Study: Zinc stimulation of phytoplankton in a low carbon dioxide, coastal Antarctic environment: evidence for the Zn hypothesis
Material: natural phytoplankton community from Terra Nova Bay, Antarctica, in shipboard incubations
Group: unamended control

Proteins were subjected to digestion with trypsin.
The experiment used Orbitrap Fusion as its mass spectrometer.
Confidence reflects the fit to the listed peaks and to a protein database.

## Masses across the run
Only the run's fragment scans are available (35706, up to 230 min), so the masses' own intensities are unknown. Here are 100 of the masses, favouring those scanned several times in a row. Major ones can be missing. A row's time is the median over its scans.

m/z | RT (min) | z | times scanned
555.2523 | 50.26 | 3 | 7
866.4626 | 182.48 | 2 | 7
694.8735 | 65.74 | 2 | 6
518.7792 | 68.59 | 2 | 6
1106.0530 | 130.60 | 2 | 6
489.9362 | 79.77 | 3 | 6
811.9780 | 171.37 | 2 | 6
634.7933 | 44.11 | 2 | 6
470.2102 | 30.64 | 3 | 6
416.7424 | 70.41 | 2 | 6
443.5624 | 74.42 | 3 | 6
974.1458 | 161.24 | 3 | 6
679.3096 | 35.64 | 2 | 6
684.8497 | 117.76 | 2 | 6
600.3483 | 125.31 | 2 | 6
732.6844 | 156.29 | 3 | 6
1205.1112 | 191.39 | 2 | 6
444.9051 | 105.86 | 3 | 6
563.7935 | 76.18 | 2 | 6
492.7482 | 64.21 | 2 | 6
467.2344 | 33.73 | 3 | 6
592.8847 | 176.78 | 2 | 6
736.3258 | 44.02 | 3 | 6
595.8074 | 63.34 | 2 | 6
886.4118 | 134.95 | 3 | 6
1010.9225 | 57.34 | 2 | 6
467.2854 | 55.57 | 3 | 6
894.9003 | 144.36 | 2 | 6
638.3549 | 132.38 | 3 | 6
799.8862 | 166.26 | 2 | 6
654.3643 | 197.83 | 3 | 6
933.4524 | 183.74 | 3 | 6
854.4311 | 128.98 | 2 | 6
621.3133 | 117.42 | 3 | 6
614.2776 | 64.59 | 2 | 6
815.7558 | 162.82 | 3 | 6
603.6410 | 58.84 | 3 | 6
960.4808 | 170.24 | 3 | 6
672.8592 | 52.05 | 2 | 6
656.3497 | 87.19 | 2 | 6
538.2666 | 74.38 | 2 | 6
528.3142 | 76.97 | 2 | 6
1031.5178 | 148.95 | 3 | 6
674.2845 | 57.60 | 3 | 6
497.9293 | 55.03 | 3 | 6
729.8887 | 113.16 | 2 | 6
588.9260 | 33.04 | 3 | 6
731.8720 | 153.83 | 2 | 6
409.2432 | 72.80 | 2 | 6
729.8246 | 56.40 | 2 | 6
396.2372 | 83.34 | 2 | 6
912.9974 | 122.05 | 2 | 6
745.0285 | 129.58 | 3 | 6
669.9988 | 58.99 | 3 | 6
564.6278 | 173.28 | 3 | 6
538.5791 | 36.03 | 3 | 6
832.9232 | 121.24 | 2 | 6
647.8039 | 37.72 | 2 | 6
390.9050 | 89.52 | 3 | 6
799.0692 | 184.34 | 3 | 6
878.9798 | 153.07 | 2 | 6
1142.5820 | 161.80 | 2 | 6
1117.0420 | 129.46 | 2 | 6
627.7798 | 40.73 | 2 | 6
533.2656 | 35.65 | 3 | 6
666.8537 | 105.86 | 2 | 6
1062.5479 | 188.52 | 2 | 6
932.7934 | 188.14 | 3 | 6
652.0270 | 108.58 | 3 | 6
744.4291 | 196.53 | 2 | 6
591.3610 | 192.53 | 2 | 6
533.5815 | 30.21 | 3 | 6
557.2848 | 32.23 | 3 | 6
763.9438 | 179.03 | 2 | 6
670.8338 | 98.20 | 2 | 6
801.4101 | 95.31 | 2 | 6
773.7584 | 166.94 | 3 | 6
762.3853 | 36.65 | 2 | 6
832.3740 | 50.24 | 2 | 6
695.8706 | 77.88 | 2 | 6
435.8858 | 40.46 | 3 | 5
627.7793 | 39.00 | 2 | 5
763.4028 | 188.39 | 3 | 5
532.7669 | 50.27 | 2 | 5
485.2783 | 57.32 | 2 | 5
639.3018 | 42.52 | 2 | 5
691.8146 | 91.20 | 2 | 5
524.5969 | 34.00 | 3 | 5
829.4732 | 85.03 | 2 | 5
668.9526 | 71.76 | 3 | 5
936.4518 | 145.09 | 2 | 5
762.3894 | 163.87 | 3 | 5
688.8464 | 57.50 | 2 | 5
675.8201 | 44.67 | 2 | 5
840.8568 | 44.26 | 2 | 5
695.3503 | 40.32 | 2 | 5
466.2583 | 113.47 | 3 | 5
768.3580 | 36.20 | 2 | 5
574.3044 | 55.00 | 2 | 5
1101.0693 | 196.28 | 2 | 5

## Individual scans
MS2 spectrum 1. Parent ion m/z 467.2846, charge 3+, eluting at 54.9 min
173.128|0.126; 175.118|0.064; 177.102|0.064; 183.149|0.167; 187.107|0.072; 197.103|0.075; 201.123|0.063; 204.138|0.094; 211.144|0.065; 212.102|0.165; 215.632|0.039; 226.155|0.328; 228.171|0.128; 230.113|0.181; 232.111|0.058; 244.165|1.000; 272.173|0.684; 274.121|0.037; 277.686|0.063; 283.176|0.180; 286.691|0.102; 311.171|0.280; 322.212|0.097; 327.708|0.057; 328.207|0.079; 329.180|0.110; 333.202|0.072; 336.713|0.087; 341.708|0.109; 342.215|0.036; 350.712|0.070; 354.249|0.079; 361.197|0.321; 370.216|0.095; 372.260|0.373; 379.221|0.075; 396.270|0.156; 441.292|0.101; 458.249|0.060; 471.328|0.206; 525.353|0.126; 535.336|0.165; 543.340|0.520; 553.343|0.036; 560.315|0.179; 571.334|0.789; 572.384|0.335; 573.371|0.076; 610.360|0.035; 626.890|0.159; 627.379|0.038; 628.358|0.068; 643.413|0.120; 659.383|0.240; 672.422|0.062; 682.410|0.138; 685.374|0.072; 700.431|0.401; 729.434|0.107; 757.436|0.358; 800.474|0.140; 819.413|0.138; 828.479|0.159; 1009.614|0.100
Interpreted peaks:
int(GAT-H2O): 212.102
y2-H2O: 226.155
int(GAT): 230.113
y2: 244.165
y5-H2O^2+: 277.686
y5^2+: 286.691
y6^2+: 322.212
int(GATV): 329.180
b6-H2O^2+: 341.708
b6^2+: 350.712
y3-H2O: 354.249
b7-H2O^2+: 370.216
y3: 372.260
b7^2+: 379.221
y4: 471.328
y5: 572.384
b12^2+: 627.379
y6: 643.413
b6-H2O: 682.410
y7: 700.431
b7: 757.436
a8: 800.474
b8: 828.479
Putative peptide: YGRPLLGATVKPK
Conf.: 0.99

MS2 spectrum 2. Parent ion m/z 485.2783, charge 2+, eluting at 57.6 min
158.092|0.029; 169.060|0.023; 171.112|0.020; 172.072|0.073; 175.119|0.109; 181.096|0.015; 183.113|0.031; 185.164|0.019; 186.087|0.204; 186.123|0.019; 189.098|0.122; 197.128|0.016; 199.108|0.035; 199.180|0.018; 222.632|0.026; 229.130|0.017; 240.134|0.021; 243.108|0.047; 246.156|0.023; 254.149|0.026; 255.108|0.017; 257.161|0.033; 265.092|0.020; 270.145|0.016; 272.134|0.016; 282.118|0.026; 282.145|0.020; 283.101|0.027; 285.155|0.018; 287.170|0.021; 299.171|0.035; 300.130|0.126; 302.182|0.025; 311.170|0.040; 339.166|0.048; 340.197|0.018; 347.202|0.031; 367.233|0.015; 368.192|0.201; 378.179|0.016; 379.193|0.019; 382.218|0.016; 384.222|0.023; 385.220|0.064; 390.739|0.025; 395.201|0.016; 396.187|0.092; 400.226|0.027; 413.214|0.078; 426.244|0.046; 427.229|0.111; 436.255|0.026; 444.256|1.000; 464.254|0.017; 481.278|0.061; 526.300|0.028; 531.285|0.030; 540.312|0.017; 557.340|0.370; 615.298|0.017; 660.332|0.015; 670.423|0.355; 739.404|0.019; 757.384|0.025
Interpreted peaks:
y1-NH3: 158.092
int(PT-CO): 171.112
b3: 172.072
y1: 175.119
int(PT-H2O): 181.096
int(GQ): 186.087
int(PT): 199.108
y2-NH3: 229.130
int(GGQ): 243.108
y2: 246.156
int(PTA): 270.145
a4: 272.134
b4-H2O: 282.118
b4-NH3: 283.101
int(GQL): 299.171
b4: 300.130
y3: 347.202
a5: 385.220
y7-H2O^2+: 390.739
b5-H2O: 395.201
b5-NH3: 396.187
b5: 413.214
y4-H2O: 426.244
y4-NH3: 427.229
y4: 444.256
b6: 526.300
y5-NH3: 540.312
y5: 557.340
y6: 670.423
Putative peptide: GGGQLIPTAR
Conf.: 0.65
Competing matches: GGGQIIPTAR (0.35)

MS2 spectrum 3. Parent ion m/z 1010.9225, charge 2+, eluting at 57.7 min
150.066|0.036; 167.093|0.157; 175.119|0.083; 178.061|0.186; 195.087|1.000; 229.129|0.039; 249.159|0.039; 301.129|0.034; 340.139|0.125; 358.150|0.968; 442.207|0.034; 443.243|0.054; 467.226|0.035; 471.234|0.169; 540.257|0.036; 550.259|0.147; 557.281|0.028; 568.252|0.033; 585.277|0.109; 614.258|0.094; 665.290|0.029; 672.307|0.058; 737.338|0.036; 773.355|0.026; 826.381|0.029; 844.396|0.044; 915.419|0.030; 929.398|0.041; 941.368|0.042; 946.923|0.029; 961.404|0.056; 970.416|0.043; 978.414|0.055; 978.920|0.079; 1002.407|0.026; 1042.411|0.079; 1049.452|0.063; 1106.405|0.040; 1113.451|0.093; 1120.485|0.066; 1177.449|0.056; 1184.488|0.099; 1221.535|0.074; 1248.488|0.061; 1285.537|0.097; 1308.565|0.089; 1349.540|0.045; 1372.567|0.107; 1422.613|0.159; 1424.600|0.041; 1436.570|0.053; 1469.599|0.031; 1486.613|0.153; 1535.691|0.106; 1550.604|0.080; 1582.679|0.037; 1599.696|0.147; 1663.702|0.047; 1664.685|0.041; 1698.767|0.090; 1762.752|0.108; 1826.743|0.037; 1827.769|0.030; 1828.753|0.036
Interpreted peaks:
a2: 167.093
y1: 175.119
b2: 195.087
int(HY): 301.129
b3-H2O: 340.139
b3: 358.150
y3: 467.226
b4: 471.234
y4-CH4SO: 550.259
a5: 557.281
b5-NH3: 568.252
b5: 585.277
y4: 614.258
y5-CH4SO: 665.290
b6: 672.307
b7: 773.355
b8-H2O: 826.381
b8: 844.396
b9: 915.419
y7-CH4SO: 941.368
precursor-CH4SO^2+: 978.920
precursor-NH3^2+: 1002.407
y8-CH4SO: 1042.411
y8: 1106.405
y9-CH4SO: 1113.451
y9: 1177.449
y10-CH4SO: 1184.488
y10: 1248.488
y11-CH4SO: 1285.537
y11: 1349.540
y12-CH4SO: 1372.567
y12: 1436.570
y13-CH4SO: 1486.613
y13: 1550.604
y14-CH4SO: 1599.696
y14: 1663.702
y15-CH4SO: 1762.752
y15: 1826.743
Putative peptide: GHYLNSTAATM[Oxidation]EDM[Oxidation]YER
Conf.: 0.99

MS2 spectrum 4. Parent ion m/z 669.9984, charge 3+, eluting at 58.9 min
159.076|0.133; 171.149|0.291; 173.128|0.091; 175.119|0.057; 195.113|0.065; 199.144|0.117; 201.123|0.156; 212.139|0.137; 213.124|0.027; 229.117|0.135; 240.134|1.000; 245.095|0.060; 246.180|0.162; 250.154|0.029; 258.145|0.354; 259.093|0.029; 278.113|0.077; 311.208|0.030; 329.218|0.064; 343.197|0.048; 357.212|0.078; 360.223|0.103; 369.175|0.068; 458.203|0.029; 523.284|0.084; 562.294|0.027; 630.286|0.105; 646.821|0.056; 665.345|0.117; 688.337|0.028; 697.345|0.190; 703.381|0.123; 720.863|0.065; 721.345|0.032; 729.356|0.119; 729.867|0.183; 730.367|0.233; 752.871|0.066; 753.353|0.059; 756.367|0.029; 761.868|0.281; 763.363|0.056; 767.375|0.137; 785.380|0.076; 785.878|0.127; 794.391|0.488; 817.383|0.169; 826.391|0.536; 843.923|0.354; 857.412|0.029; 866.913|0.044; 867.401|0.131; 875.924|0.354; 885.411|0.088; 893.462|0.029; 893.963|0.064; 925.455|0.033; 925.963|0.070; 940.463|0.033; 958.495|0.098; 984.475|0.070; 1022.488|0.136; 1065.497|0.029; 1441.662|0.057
Interpreted peaks:
b2: 159.076
int(VV-CO): 171.149
int(TV-CO): 173.128
int(VV): 199.144
int(TV): 201.123
int(VE): 229.117
b3-H2O: 240.134
int(PM[Oxidation]): 245.095
y2: 246.180
b3: 258.145
int(EE): 259.093
int(YN): 278.113
a4: 329.218
y3-NH3: 343.197
b4: 357.212
y3: 360.223
y4: 523.284
y11^2+: 646.821
y12-CH4SO^2+: 665.345
y12-H2O^2+: 688.337
y12^2+: 697.345
y6-CH4SO: 703.381
y13-CH4SO^2+: 729.867
y13-CH4SO^2+ M+1: 730.367
y13-NH3^2+: 753.353
y13^2+: 761.868
y6: 767.375
y14-CH4SO^2+: 794.391
y14-H2O^2+: 817.383
y14^2+: 826.391
y15-CH4SO^2+: 843.923
y15-H2O^2+: 866.913
y15^2+: 875.924
y9-CH4SO: 958.495
y9: 1022.488
Putative peptide: GTVVEETNRPGTPM[Oxidation]YNVK
Conf.: 0.99

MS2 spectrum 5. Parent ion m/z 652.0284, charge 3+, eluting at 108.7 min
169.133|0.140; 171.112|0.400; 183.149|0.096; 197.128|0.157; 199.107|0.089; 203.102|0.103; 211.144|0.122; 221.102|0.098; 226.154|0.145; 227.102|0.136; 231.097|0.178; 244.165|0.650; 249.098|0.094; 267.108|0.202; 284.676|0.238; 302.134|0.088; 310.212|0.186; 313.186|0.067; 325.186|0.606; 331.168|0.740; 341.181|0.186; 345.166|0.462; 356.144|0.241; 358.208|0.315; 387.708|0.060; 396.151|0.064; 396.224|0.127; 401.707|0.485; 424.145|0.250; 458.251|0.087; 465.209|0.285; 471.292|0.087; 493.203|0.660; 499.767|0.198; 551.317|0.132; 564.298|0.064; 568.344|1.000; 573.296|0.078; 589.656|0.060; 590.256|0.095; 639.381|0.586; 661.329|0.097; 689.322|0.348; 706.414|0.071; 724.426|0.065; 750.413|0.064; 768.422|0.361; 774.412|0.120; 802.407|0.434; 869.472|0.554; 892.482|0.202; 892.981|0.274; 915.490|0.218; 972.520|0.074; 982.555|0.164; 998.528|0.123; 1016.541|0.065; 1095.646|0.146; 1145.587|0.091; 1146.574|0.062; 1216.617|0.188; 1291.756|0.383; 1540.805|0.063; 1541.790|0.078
Interpreted peaks:
b2: 171.112
y2-H2O: 226.154
y2: 244.165
y5^2+: 284.676
int(TEA): 302.134
int(PVL): 310.212
int(PLN): 325.186
y3-NH3: 341.181
int(PEE): 356.144
y3: 358.208
int(EEH): 396.151
int(APLN): 396.224
y4: 471.292
int(PEEH): 493.203
y5-NH3: 551.317
y5: 568.344
int(PEEHP): 590.256
y6: 639.381
int(PEEHPV): 689.322
y7-H2O: 750.413
y7: 768.422
y8: 869.472
y16^2+: 892.482
y16^2+ M+1: 892.981
b9: 972.520
y9: 982.555
y10: 1095.646
y12: 1291.756
Putative peptide: VAPEEHPVLLTEAPLNPK
Conf.: 0.98

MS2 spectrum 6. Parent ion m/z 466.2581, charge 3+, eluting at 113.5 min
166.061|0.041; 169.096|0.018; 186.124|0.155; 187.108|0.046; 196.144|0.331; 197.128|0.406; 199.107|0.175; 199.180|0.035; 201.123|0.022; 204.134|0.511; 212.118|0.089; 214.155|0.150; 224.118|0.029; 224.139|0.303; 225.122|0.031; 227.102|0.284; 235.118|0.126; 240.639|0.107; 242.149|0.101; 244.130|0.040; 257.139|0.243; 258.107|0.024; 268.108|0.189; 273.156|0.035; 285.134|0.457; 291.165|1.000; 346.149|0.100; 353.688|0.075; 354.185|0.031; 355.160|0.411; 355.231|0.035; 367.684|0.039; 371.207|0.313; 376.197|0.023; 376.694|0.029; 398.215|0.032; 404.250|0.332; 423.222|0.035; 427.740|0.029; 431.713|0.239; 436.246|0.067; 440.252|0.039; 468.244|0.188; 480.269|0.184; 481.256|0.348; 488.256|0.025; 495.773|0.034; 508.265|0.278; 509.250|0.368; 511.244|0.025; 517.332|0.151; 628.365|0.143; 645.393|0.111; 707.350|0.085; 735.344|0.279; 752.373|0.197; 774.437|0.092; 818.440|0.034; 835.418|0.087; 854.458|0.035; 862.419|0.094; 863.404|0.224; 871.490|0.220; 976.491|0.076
Interpreted peaks:
y2-H2O: 186.124
y2-NH3: 187.108
int(PE-CO): 199.107
int(IS): 201.123
y2: 204.134
a2: 214.155
b2-H2O: 224.139
b2-NH3: 225.122
int(PE): 227.102
int(HP): 235.118
b2: 242.149
int(FH-CO): 257.139
int(EQ): 258.107
y3-H2O: 273.156
int(FH): 285.134
y3: 291.165
int(PEQ): 355.160
int(QLI): 355.231
b6-H2O^2+: 367.684
b3-H2O: 371.207
b6^2+: 376.694
int(LFH): 398.215
y4: 404.250
y8-NH3^2+: 427.740
b7-H2O^2+: 431.713
y8^2+: 436.246
int(PEQL): 468.244
b8-H2O^2+: 488.256
y9-H2O^2+: 495.773
b4-H2O: 508.265
b4-NH3: 509.250
y5: 517.332
y6-NH3: 628.365
y6: 645.393
b6-NH3: 735.344
b6: 752.373
y7: 774.437
y8-NH3: 854.458
b7-H2O: 862.419
b7-NH3: 863.404
y8: 871.490
b8-NH3: 976.491
Putative peptide: QLFHPEQLISGK
Conf.: 0.99

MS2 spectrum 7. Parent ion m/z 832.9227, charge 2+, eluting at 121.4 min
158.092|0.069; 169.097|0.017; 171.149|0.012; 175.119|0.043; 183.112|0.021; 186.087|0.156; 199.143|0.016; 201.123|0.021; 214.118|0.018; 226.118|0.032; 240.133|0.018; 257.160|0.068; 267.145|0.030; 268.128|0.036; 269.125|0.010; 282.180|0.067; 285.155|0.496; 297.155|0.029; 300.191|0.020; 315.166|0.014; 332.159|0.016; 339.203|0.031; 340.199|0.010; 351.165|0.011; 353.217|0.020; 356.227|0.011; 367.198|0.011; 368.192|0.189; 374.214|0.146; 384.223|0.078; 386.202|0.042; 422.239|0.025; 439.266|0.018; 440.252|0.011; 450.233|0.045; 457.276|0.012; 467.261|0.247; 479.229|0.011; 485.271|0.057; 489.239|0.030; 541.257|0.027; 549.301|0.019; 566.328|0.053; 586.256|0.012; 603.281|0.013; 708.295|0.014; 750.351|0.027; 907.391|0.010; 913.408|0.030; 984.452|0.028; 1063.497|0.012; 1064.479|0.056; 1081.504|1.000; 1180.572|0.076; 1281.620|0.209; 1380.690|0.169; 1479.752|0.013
Interpreted peaks:
a2: 158.092
int(PA): 169.097
int(VV-CO): 171.149
y1: 175.119
int(VT-H2O): 183.112
b2: 186.087
int(VV): 199.143
int(VT): 201.123
a3: 257.160
b3-H2O: 267.145
b3-NH3: 268.128
int(VVT-H2O): 282.180
b3: 285.155
int(VVT): 300.191
int(PAY): 332.159
a4: 356.227
b4-NH3: 367.198
y3: 374.214
b4: 384.223
a5: 457.276
b5-H2O: 467.261
int(PAYF): 479.229
b5: 485.271
y4: 489.239
y9^2+: 541.257
b6-H2O: 566.328
y5-NH3: 586.256
y5: 603.281
int(PAYFND): 708.295
y6: 750.351
y7: 913.408
y8: 984.452
y9-H2O: 1063.497
y9-NH3: 1064.479
y9: 1081.504
y10: 1180.572
y11: 1281.620
y12: 1380.690
y13: 1479.752
Putative peptide: NAVVTVPAYFNDAQR
Conf.: 0.99

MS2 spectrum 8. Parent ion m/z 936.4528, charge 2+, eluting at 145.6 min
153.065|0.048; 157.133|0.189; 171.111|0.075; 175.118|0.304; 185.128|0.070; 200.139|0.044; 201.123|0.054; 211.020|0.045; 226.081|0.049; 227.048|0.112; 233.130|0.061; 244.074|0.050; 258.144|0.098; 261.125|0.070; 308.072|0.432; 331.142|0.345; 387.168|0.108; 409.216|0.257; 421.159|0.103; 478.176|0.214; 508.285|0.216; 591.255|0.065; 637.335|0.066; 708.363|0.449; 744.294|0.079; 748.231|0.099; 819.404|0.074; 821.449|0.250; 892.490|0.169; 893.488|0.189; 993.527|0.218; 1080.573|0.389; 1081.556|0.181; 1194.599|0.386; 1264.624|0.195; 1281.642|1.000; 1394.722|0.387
Interpreted peaks:
int(AI-CO): 157.133
b2: 171.111
y1: 175.118
int(AI): 185.128
int(IS): 201.123
int(M[Oxidation]I-CO): 233.130
int(M[Oxidation]I): 261.125
int(C[Carbamidomethyl]M[Oxidation]): 308.072
b3: 331.142
y3: 409.216
b4: 478.176
y4: 508.285
b5: 591.255
y5: 637.335
y6: 708.363
y7: 821.449
y8: 892.490
y8 M+1: 893.488
y9: 993.527
y10: 1080.573
y11: 1194.599
y12-NH3: 1264.624
y12: 1281.642
y13: 1394.722
Putative peptide: AVC[Carbamidomethyl]M[Oxidation]ISNSTAIAEVFSR
Conf.: 0.98

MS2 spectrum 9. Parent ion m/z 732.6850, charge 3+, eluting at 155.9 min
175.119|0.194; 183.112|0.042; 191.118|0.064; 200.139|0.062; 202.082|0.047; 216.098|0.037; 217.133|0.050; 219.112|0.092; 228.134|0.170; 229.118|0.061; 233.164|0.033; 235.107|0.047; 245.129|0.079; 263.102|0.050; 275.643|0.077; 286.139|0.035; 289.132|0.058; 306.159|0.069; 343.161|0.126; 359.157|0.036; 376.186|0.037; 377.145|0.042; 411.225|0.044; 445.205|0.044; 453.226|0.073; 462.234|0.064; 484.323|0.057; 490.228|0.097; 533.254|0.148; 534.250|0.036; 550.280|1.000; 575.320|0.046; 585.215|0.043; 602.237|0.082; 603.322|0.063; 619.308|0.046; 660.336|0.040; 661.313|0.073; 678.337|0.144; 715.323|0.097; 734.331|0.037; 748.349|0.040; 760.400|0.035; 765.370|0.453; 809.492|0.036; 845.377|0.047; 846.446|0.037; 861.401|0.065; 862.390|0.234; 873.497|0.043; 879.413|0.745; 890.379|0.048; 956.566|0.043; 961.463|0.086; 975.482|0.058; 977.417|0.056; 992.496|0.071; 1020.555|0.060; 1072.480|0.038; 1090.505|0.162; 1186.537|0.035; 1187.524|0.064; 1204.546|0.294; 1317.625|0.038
Interpreted peaks:
y1: 175.119
a3: 200.139
int(NS): 202.082
int(SQ): 216.098
int(PF-CO): 217.133
b3: 228.134
int(LD): 229.118
int(DF-CO): 235.107
int(PF): 245.129
int(DF): 263.102
y4^2+: 275.643
int(GLD): 286.139
y2-NH3: 289.132
y2: 306.159
b4: 343.161
int(KDD): 359.157
int(LDF): 376.186
y3: 453.226
a5: 462.234
b5: 490.228
y4-NH3: 533.254
y4: 550.280
y5-NH3: 661.313
y5: 678.337
y6-NH3: 748.349
y6: 765.370
y7-H2O: 861.401
y7-NH3: 862.390
y7: 879.413
b9: 961.463
y8: 992.496
b10: 1090.505
b11-H2O: 1186.537
b11-NH3: 1187.524
b11: 1204.546
b12: 1317.625
Putative peptide: GGLDFLKDDENINSQPFMR
Conf.: 0.99

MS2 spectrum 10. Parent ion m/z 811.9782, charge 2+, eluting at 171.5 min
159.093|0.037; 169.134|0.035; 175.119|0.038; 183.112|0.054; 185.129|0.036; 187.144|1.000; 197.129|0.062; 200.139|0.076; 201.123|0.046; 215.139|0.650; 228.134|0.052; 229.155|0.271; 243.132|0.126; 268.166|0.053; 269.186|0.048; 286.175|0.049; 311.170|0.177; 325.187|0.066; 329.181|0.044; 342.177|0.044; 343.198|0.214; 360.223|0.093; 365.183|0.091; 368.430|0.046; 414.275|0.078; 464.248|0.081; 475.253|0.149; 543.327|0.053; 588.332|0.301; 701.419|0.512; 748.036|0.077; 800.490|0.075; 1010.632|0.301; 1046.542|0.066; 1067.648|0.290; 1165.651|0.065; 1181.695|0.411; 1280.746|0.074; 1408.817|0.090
Interpreted peaks:
int(IA): 185.129
a2: 187.144
b2-H2O: 197.129
b2: 215.139
int(AGV): 228.134
y2-NH3: 229.155
b3-H2O: 268.166
b3: 286.175
b4-H2O: 325.187
int(AGVN): 342.177
b4: 343.198
y3: 360.223
y4: 475.253
y5: 588.332
y6: 701.419
y7: 800.490
y9: 1010.632
y10: 1067.648
y11: 1181.695
y12: 1280.746
y14: 1408.817
Putative peptide: TIAGVNGPLVILDNVK
Conf.: 0.99

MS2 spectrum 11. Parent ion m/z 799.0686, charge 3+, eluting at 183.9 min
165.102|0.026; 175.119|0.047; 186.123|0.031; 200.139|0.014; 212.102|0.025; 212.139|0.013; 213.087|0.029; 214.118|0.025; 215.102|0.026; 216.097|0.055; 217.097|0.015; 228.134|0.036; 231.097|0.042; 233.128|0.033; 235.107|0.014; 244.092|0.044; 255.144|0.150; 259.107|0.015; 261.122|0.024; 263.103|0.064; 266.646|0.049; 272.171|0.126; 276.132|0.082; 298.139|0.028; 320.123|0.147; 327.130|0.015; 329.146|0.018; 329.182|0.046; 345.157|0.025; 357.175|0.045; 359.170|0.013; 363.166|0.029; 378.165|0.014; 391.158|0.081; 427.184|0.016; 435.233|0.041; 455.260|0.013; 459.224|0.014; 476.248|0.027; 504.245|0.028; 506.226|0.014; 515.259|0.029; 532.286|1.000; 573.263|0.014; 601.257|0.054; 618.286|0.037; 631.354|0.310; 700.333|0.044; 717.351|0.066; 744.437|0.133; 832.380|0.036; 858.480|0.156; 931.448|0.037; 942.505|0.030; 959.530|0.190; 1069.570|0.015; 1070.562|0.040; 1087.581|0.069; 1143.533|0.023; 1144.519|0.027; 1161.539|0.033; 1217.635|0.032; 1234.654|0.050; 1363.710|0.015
Interpreted peaks:
y1: 175.119
int(NV-CO): 186.123
int(LN-CO): 200.139
int(TE-H2O): 213.087
int(NV): 214.118
int(VD): 215.102
int(TN): 216.097
int(LN): 228.134
int(TE): 231.097
int(PY-CO): 233.128
a2: 235.107
int(DGA): 244.092
y2-NH3: 255.144
int(PY): 261.122
b2: 263.103
y4^2+: 266.646
y2: 272.171
int(FQ): 276.132
b3: 320.123
int(NVD): 329.146
int(TNL): 329.182
int(DGAL): 357.175
a4: 363.166
int(TEF): 378.165
b4: 391.158
y3: 435.233
a5: 476.248
b5: 504.245
int(TEFQ): 506.226
y4-NH3: 515.259
y4: 532.286
b6-NH3: 601.257
b6: 618.286
y5: 631.354
b7-NH3: 700.333
b7: 717.351
y6: 744.437
b8: 832.380
y7: 858.480
b9: 931.448
y8-NH3: 942.505
y8: 959.530
y9-H2O: 1069.570
y9-NH3: 1070.562
y9: 1087.581
b11-H2O: 1143.533
b11-NH3: 1144.519
b11: 1161.539
y10-NH3: 1217.635
y10: 1234.654
Putative peptide: FDGALNVDVTEFQTNLVPYPR
Conf.: 0.99

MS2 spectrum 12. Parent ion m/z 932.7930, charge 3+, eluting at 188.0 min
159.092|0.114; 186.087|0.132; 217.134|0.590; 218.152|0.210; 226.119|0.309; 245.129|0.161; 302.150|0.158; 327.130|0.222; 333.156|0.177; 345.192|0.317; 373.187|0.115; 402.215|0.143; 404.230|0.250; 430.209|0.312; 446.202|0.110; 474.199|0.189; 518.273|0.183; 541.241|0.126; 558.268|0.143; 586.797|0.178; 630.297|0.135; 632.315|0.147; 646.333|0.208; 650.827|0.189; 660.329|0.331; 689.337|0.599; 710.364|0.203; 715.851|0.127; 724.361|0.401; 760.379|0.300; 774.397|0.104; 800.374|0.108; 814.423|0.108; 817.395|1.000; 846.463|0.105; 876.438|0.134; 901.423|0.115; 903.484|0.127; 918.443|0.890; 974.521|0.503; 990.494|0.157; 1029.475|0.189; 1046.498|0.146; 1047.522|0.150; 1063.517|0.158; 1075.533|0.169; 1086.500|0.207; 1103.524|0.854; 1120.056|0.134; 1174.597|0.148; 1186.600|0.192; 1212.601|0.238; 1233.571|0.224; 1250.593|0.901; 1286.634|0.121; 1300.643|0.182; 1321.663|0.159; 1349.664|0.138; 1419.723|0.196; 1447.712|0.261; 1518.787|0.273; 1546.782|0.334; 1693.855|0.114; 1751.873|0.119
Interpreted peaks:
imm. W: 159.092
int(GQ): 186.087
int(PF-CO): 217.134
y2: 218.152
b3: 226.119
int(PF): 245.129
int(GPF): 302.150
int(PDN): 327.130
int(FGQ): 333.156
a4: 345.192
b4: 373.187
a5: 402.215
y3: 404.230
b5: 430.209
int(PDNF): 474.199
y4: 518.273
b6-NH3: 541.241
b6: 558.268
y5: 632.315
b12^2+: 650.827
y6: 689.337
b13-NH3^2+: 715.851
b13^2+: 724.361
y7: 760.379
y8-NH3: 800.374
y8: 817.395
y9-NH3: 901.423
y9: 918.443
b9: 974.521
b18^2+: 990.494
y10-NH3: 1029.475
y10: 1046.498
y19^2+: 1063.517
y11-NH3: 1086.500
y11: 1103.524
y20^2+: 1120.056
b11: 1186.600
y22^2+: 1212.601
y12-NH3: 1233.571
y12: 1250.593
b12: 1300.643
y13: 1349.664
a13: 1419.723
b13: 1447.712
a14: 1518.787
b14: 1546.782
b15: 1693.855
Putative peptide: AGPFGQLFRPDNFVFGQTGAGNNWAK
Conf.: 0.99

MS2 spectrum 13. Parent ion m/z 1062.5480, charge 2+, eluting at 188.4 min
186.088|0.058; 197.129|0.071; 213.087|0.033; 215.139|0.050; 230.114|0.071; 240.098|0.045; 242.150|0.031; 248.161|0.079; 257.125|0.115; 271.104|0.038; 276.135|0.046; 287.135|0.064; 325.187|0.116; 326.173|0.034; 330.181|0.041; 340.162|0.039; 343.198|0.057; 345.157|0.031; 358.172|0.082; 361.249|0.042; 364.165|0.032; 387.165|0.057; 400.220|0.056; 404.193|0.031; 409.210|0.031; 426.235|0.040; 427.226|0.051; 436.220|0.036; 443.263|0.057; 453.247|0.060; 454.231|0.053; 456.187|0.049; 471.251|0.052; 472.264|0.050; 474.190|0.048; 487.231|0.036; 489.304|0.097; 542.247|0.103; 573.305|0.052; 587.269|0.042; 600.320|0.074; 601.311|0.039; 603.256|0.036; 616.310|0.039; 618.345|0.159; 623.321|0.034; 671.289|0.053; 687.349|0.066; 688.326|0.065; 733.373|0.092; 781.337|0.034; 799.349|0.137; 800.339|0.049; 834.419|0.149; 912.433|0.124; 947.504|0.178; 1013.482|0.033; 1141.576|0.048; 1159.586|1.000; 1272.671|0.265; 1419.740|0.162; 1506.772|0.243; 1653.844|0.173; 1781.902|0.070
Interpreted peaks:
int(QG): 186.088
b2-H2O: 197.129
int(PD): 213.087
b2: 215.139
int(TQ): 230.114
int(QI): 242.150
y2: 248.161
int(QGA): 257.125
int(GAF): 276.135
int(TQG): 287.135
b3-H2O: 325.187
b3-NH3: 326.173
b3: 343.198
int(TQGA): 358.172
y3: 361.249
b4: 400.220
int(QGAF): 404.193
a5: 443.263
b5-H2O: 453.247
b5-NH3: 454.231
b5: 471.251
y4: 489.304
int(PDLTD): 542.247
b6-H2O: 600.320
y5: 618.345
int(PDLTDE): 671.289
b7-H2O: 687.349
b7-NH3: 688.326
y6: 733.373
y7: 834.419
y8: 947.504
y10-H2O: 1141.576
y10: 1159.586
y11: 1272.671
y12: 1419.740
y14: 1653.844
y16: 1781.902
Putative peptide: LTQGAFSFLPDLTDEQITK
Conf.: 0.99

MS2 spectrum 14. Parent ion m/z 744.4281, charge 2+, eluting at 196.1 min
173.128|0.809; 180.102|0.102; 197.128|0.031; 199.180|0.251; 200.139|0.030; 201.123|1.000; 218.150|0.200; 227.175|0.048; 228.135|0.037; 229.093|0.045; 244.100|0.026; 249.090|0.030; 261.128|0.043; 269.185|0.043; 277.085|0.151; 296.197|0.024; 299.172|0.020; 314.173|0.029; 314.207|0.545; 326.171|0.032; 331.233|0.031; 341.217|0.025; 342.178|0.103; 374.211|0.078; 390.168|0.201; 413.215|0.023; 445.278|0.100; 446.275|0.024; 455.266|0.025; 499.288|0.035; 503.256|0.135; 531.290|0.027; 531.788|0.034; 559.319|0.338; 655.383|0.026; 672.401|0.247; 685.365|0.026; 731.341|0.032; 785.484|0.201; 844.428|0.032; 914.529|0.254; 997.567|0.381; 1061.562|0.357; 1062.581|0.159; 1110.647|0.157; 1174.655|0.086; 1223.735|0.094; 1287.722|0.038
Interpreted peaks:
a2: 173.128
int(LI-CO): 199.180
y2-H2O: 200.139
b2: 201.123
y2: 218.150
int(LI): 227.175
int(IN): 228.135
int(NN): 229.093
int(M[Oxidation]E-CO): 249.090
int(IM[Oxidation]): 261.128
int(M[Oxidation]E): 277.085
b3-H2O: 296.197
int(NIA): 299.172
b3: 314.207
y3: 331.233
int(LIN): 341.217
int(INN): 342.178
int(LIM[Oxidation]): 374.211
int(IM[Oxidation]E): 390.168
int(NNIA): 413.215
y4: 445.278
y9-CH4SO^2+: 499.288
int(LIM[Oxidation]E): 503.256
y9^2+: 531.290
y9^2+ M+1: 531.788
y5: 559.319
y6-NH3: 655.383
y6: 672.401
b6-H2O: 685.365
y7: 785.484
y8: 914.529
y9-CH4SO: 997.567
y9: 1061.562
y10-CH4SO: 1110.647
y10: 1174.655
y11-CH4SO: 1223.735
y11: 1287.722
Putative peptide: TVLIM[Oxidation]ELINNIAK
Conf.: 0.99

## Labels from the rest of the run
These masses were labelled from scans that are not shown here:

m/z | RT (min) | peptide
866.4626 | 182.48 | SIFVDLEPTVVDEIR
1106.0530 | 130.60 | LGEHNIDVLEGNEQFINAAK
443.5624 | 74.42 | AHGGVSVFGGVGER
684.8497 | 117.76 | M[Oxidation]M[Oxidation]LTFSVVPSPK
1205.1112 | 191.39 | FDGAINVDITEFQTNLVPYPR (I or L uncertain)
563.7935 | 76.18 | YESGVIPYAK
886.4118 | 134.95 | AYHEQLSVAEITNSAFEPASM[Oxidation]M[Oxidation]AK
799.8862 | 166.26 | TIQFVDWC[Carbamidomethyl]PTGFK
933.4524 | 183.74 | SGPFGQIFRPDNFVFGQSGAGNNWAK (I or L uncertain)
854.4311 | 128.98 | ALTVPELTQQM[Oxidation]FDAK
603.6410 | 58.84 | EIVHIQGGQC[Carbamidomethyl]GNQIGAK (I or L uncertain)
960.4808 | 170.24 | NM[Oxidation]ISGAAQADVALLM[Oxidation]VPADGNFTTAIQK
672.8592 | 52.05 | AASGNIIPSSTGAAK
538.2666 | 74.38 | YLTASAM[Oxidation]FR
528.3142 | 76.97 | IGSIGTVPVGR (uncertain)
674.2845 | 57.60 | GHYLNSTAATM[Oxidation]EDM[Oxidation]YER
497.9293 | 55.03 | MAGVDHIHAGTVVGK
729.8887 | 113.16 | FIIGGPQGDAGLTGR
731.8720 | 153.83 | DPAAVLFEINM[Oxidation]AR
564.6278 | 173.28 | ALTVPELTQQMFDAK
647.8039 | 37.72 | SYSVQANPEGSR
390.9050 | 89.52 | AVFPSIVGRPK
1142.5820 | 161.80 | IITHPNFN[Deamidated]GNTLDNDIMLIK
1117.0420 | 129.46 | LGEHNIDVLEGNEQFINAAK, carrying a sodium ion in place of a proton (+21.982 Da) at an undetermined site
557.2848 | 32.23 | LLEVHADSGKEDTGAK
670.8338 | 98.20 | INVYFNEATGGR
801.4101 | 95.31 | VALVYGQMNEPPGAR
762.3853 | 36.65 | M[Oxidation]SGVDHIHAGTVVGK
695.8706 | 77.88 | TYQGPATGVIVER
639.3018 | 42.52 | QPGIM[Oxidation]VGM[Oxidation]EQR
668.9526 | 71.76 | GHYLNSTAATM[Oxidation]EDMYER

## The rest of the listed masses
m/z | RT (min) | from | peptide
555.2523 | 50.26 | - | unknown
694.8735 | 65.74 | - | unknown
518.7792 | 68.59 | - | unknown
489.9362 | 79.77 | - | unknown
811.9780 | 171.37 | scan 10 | TIAGVNGPLVILDNVK
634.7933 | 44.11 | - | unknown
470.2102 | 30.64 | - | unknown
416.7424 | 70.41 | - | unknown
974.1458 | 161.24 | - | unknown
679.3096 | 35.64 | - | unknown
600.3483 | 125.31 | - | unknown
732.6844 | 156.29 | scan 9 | GGLDFLKDDENINSQPFMR
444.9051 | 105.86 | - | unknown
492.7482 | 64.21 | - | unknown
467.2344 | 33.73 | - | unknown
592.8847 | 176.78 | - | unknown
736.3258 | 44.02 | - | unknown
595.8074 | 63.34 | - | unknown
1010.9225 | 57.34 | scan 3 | GHYLNSTAATM[Oxidation]EDM[Oxidation]YER
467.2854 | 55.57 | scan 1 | YGRPLLGATVKPK
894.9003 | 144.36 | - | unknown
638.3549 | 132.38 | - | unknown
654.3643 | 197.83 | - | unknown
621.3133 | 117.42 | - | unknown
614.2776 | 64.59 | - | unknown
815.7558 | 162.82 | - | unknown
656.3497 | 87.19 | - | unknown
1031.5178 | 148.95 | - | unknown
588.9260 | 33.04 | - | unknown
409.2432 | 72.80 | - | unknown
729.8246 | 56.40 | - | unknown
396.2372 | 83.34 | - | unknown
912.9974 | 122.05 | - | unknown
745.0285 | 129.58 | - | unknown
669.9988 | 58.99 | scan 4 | GTVVEETNRPGTPM[Oxidation]YNVK
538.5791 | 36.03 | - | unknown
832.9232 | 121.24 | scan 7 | NAVVTVPAYFNDAQR
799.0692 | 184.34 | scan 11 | FDGALNVDVTEFQTNLVPYPR
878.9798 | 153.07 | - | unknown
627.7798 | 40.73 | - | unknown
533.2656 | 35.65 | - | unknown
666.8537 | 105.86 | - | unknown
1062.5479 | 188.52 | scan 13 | LTQGAFSFLPDLTDEQITK
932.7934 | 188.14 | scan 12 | AGPFGQLFRPDNFVFGQTGAGNNWAK
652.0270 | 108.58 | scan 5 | VAPEEHPVLLTEAPLNPK
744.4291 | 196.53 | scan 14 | TVLIM[Oxidation]ELINNIAK
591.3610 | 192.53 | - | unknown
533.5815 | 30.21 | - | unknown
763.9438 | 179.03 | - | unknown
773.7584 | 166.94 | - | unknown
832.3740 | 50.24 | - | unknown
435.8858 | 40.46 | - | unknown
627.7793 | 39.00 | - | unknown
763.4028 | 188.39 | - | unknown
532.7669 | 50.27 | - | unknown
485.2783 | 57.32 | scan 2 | GGGQLIPTAR (I or L uncertain)
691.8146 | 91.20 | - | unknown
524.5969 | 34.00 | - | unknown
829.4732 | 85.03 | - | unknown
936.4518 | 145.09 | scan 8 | AVC[Carbamidomethyl]M[Oxidation]ISNSTAIAEVFSR
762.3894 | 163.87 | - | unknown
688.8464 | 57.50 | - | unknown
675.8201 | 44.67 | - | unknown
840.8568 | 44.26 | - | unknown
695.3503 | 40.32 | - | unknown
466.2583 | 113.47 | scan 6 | QLFHPEQLISGK
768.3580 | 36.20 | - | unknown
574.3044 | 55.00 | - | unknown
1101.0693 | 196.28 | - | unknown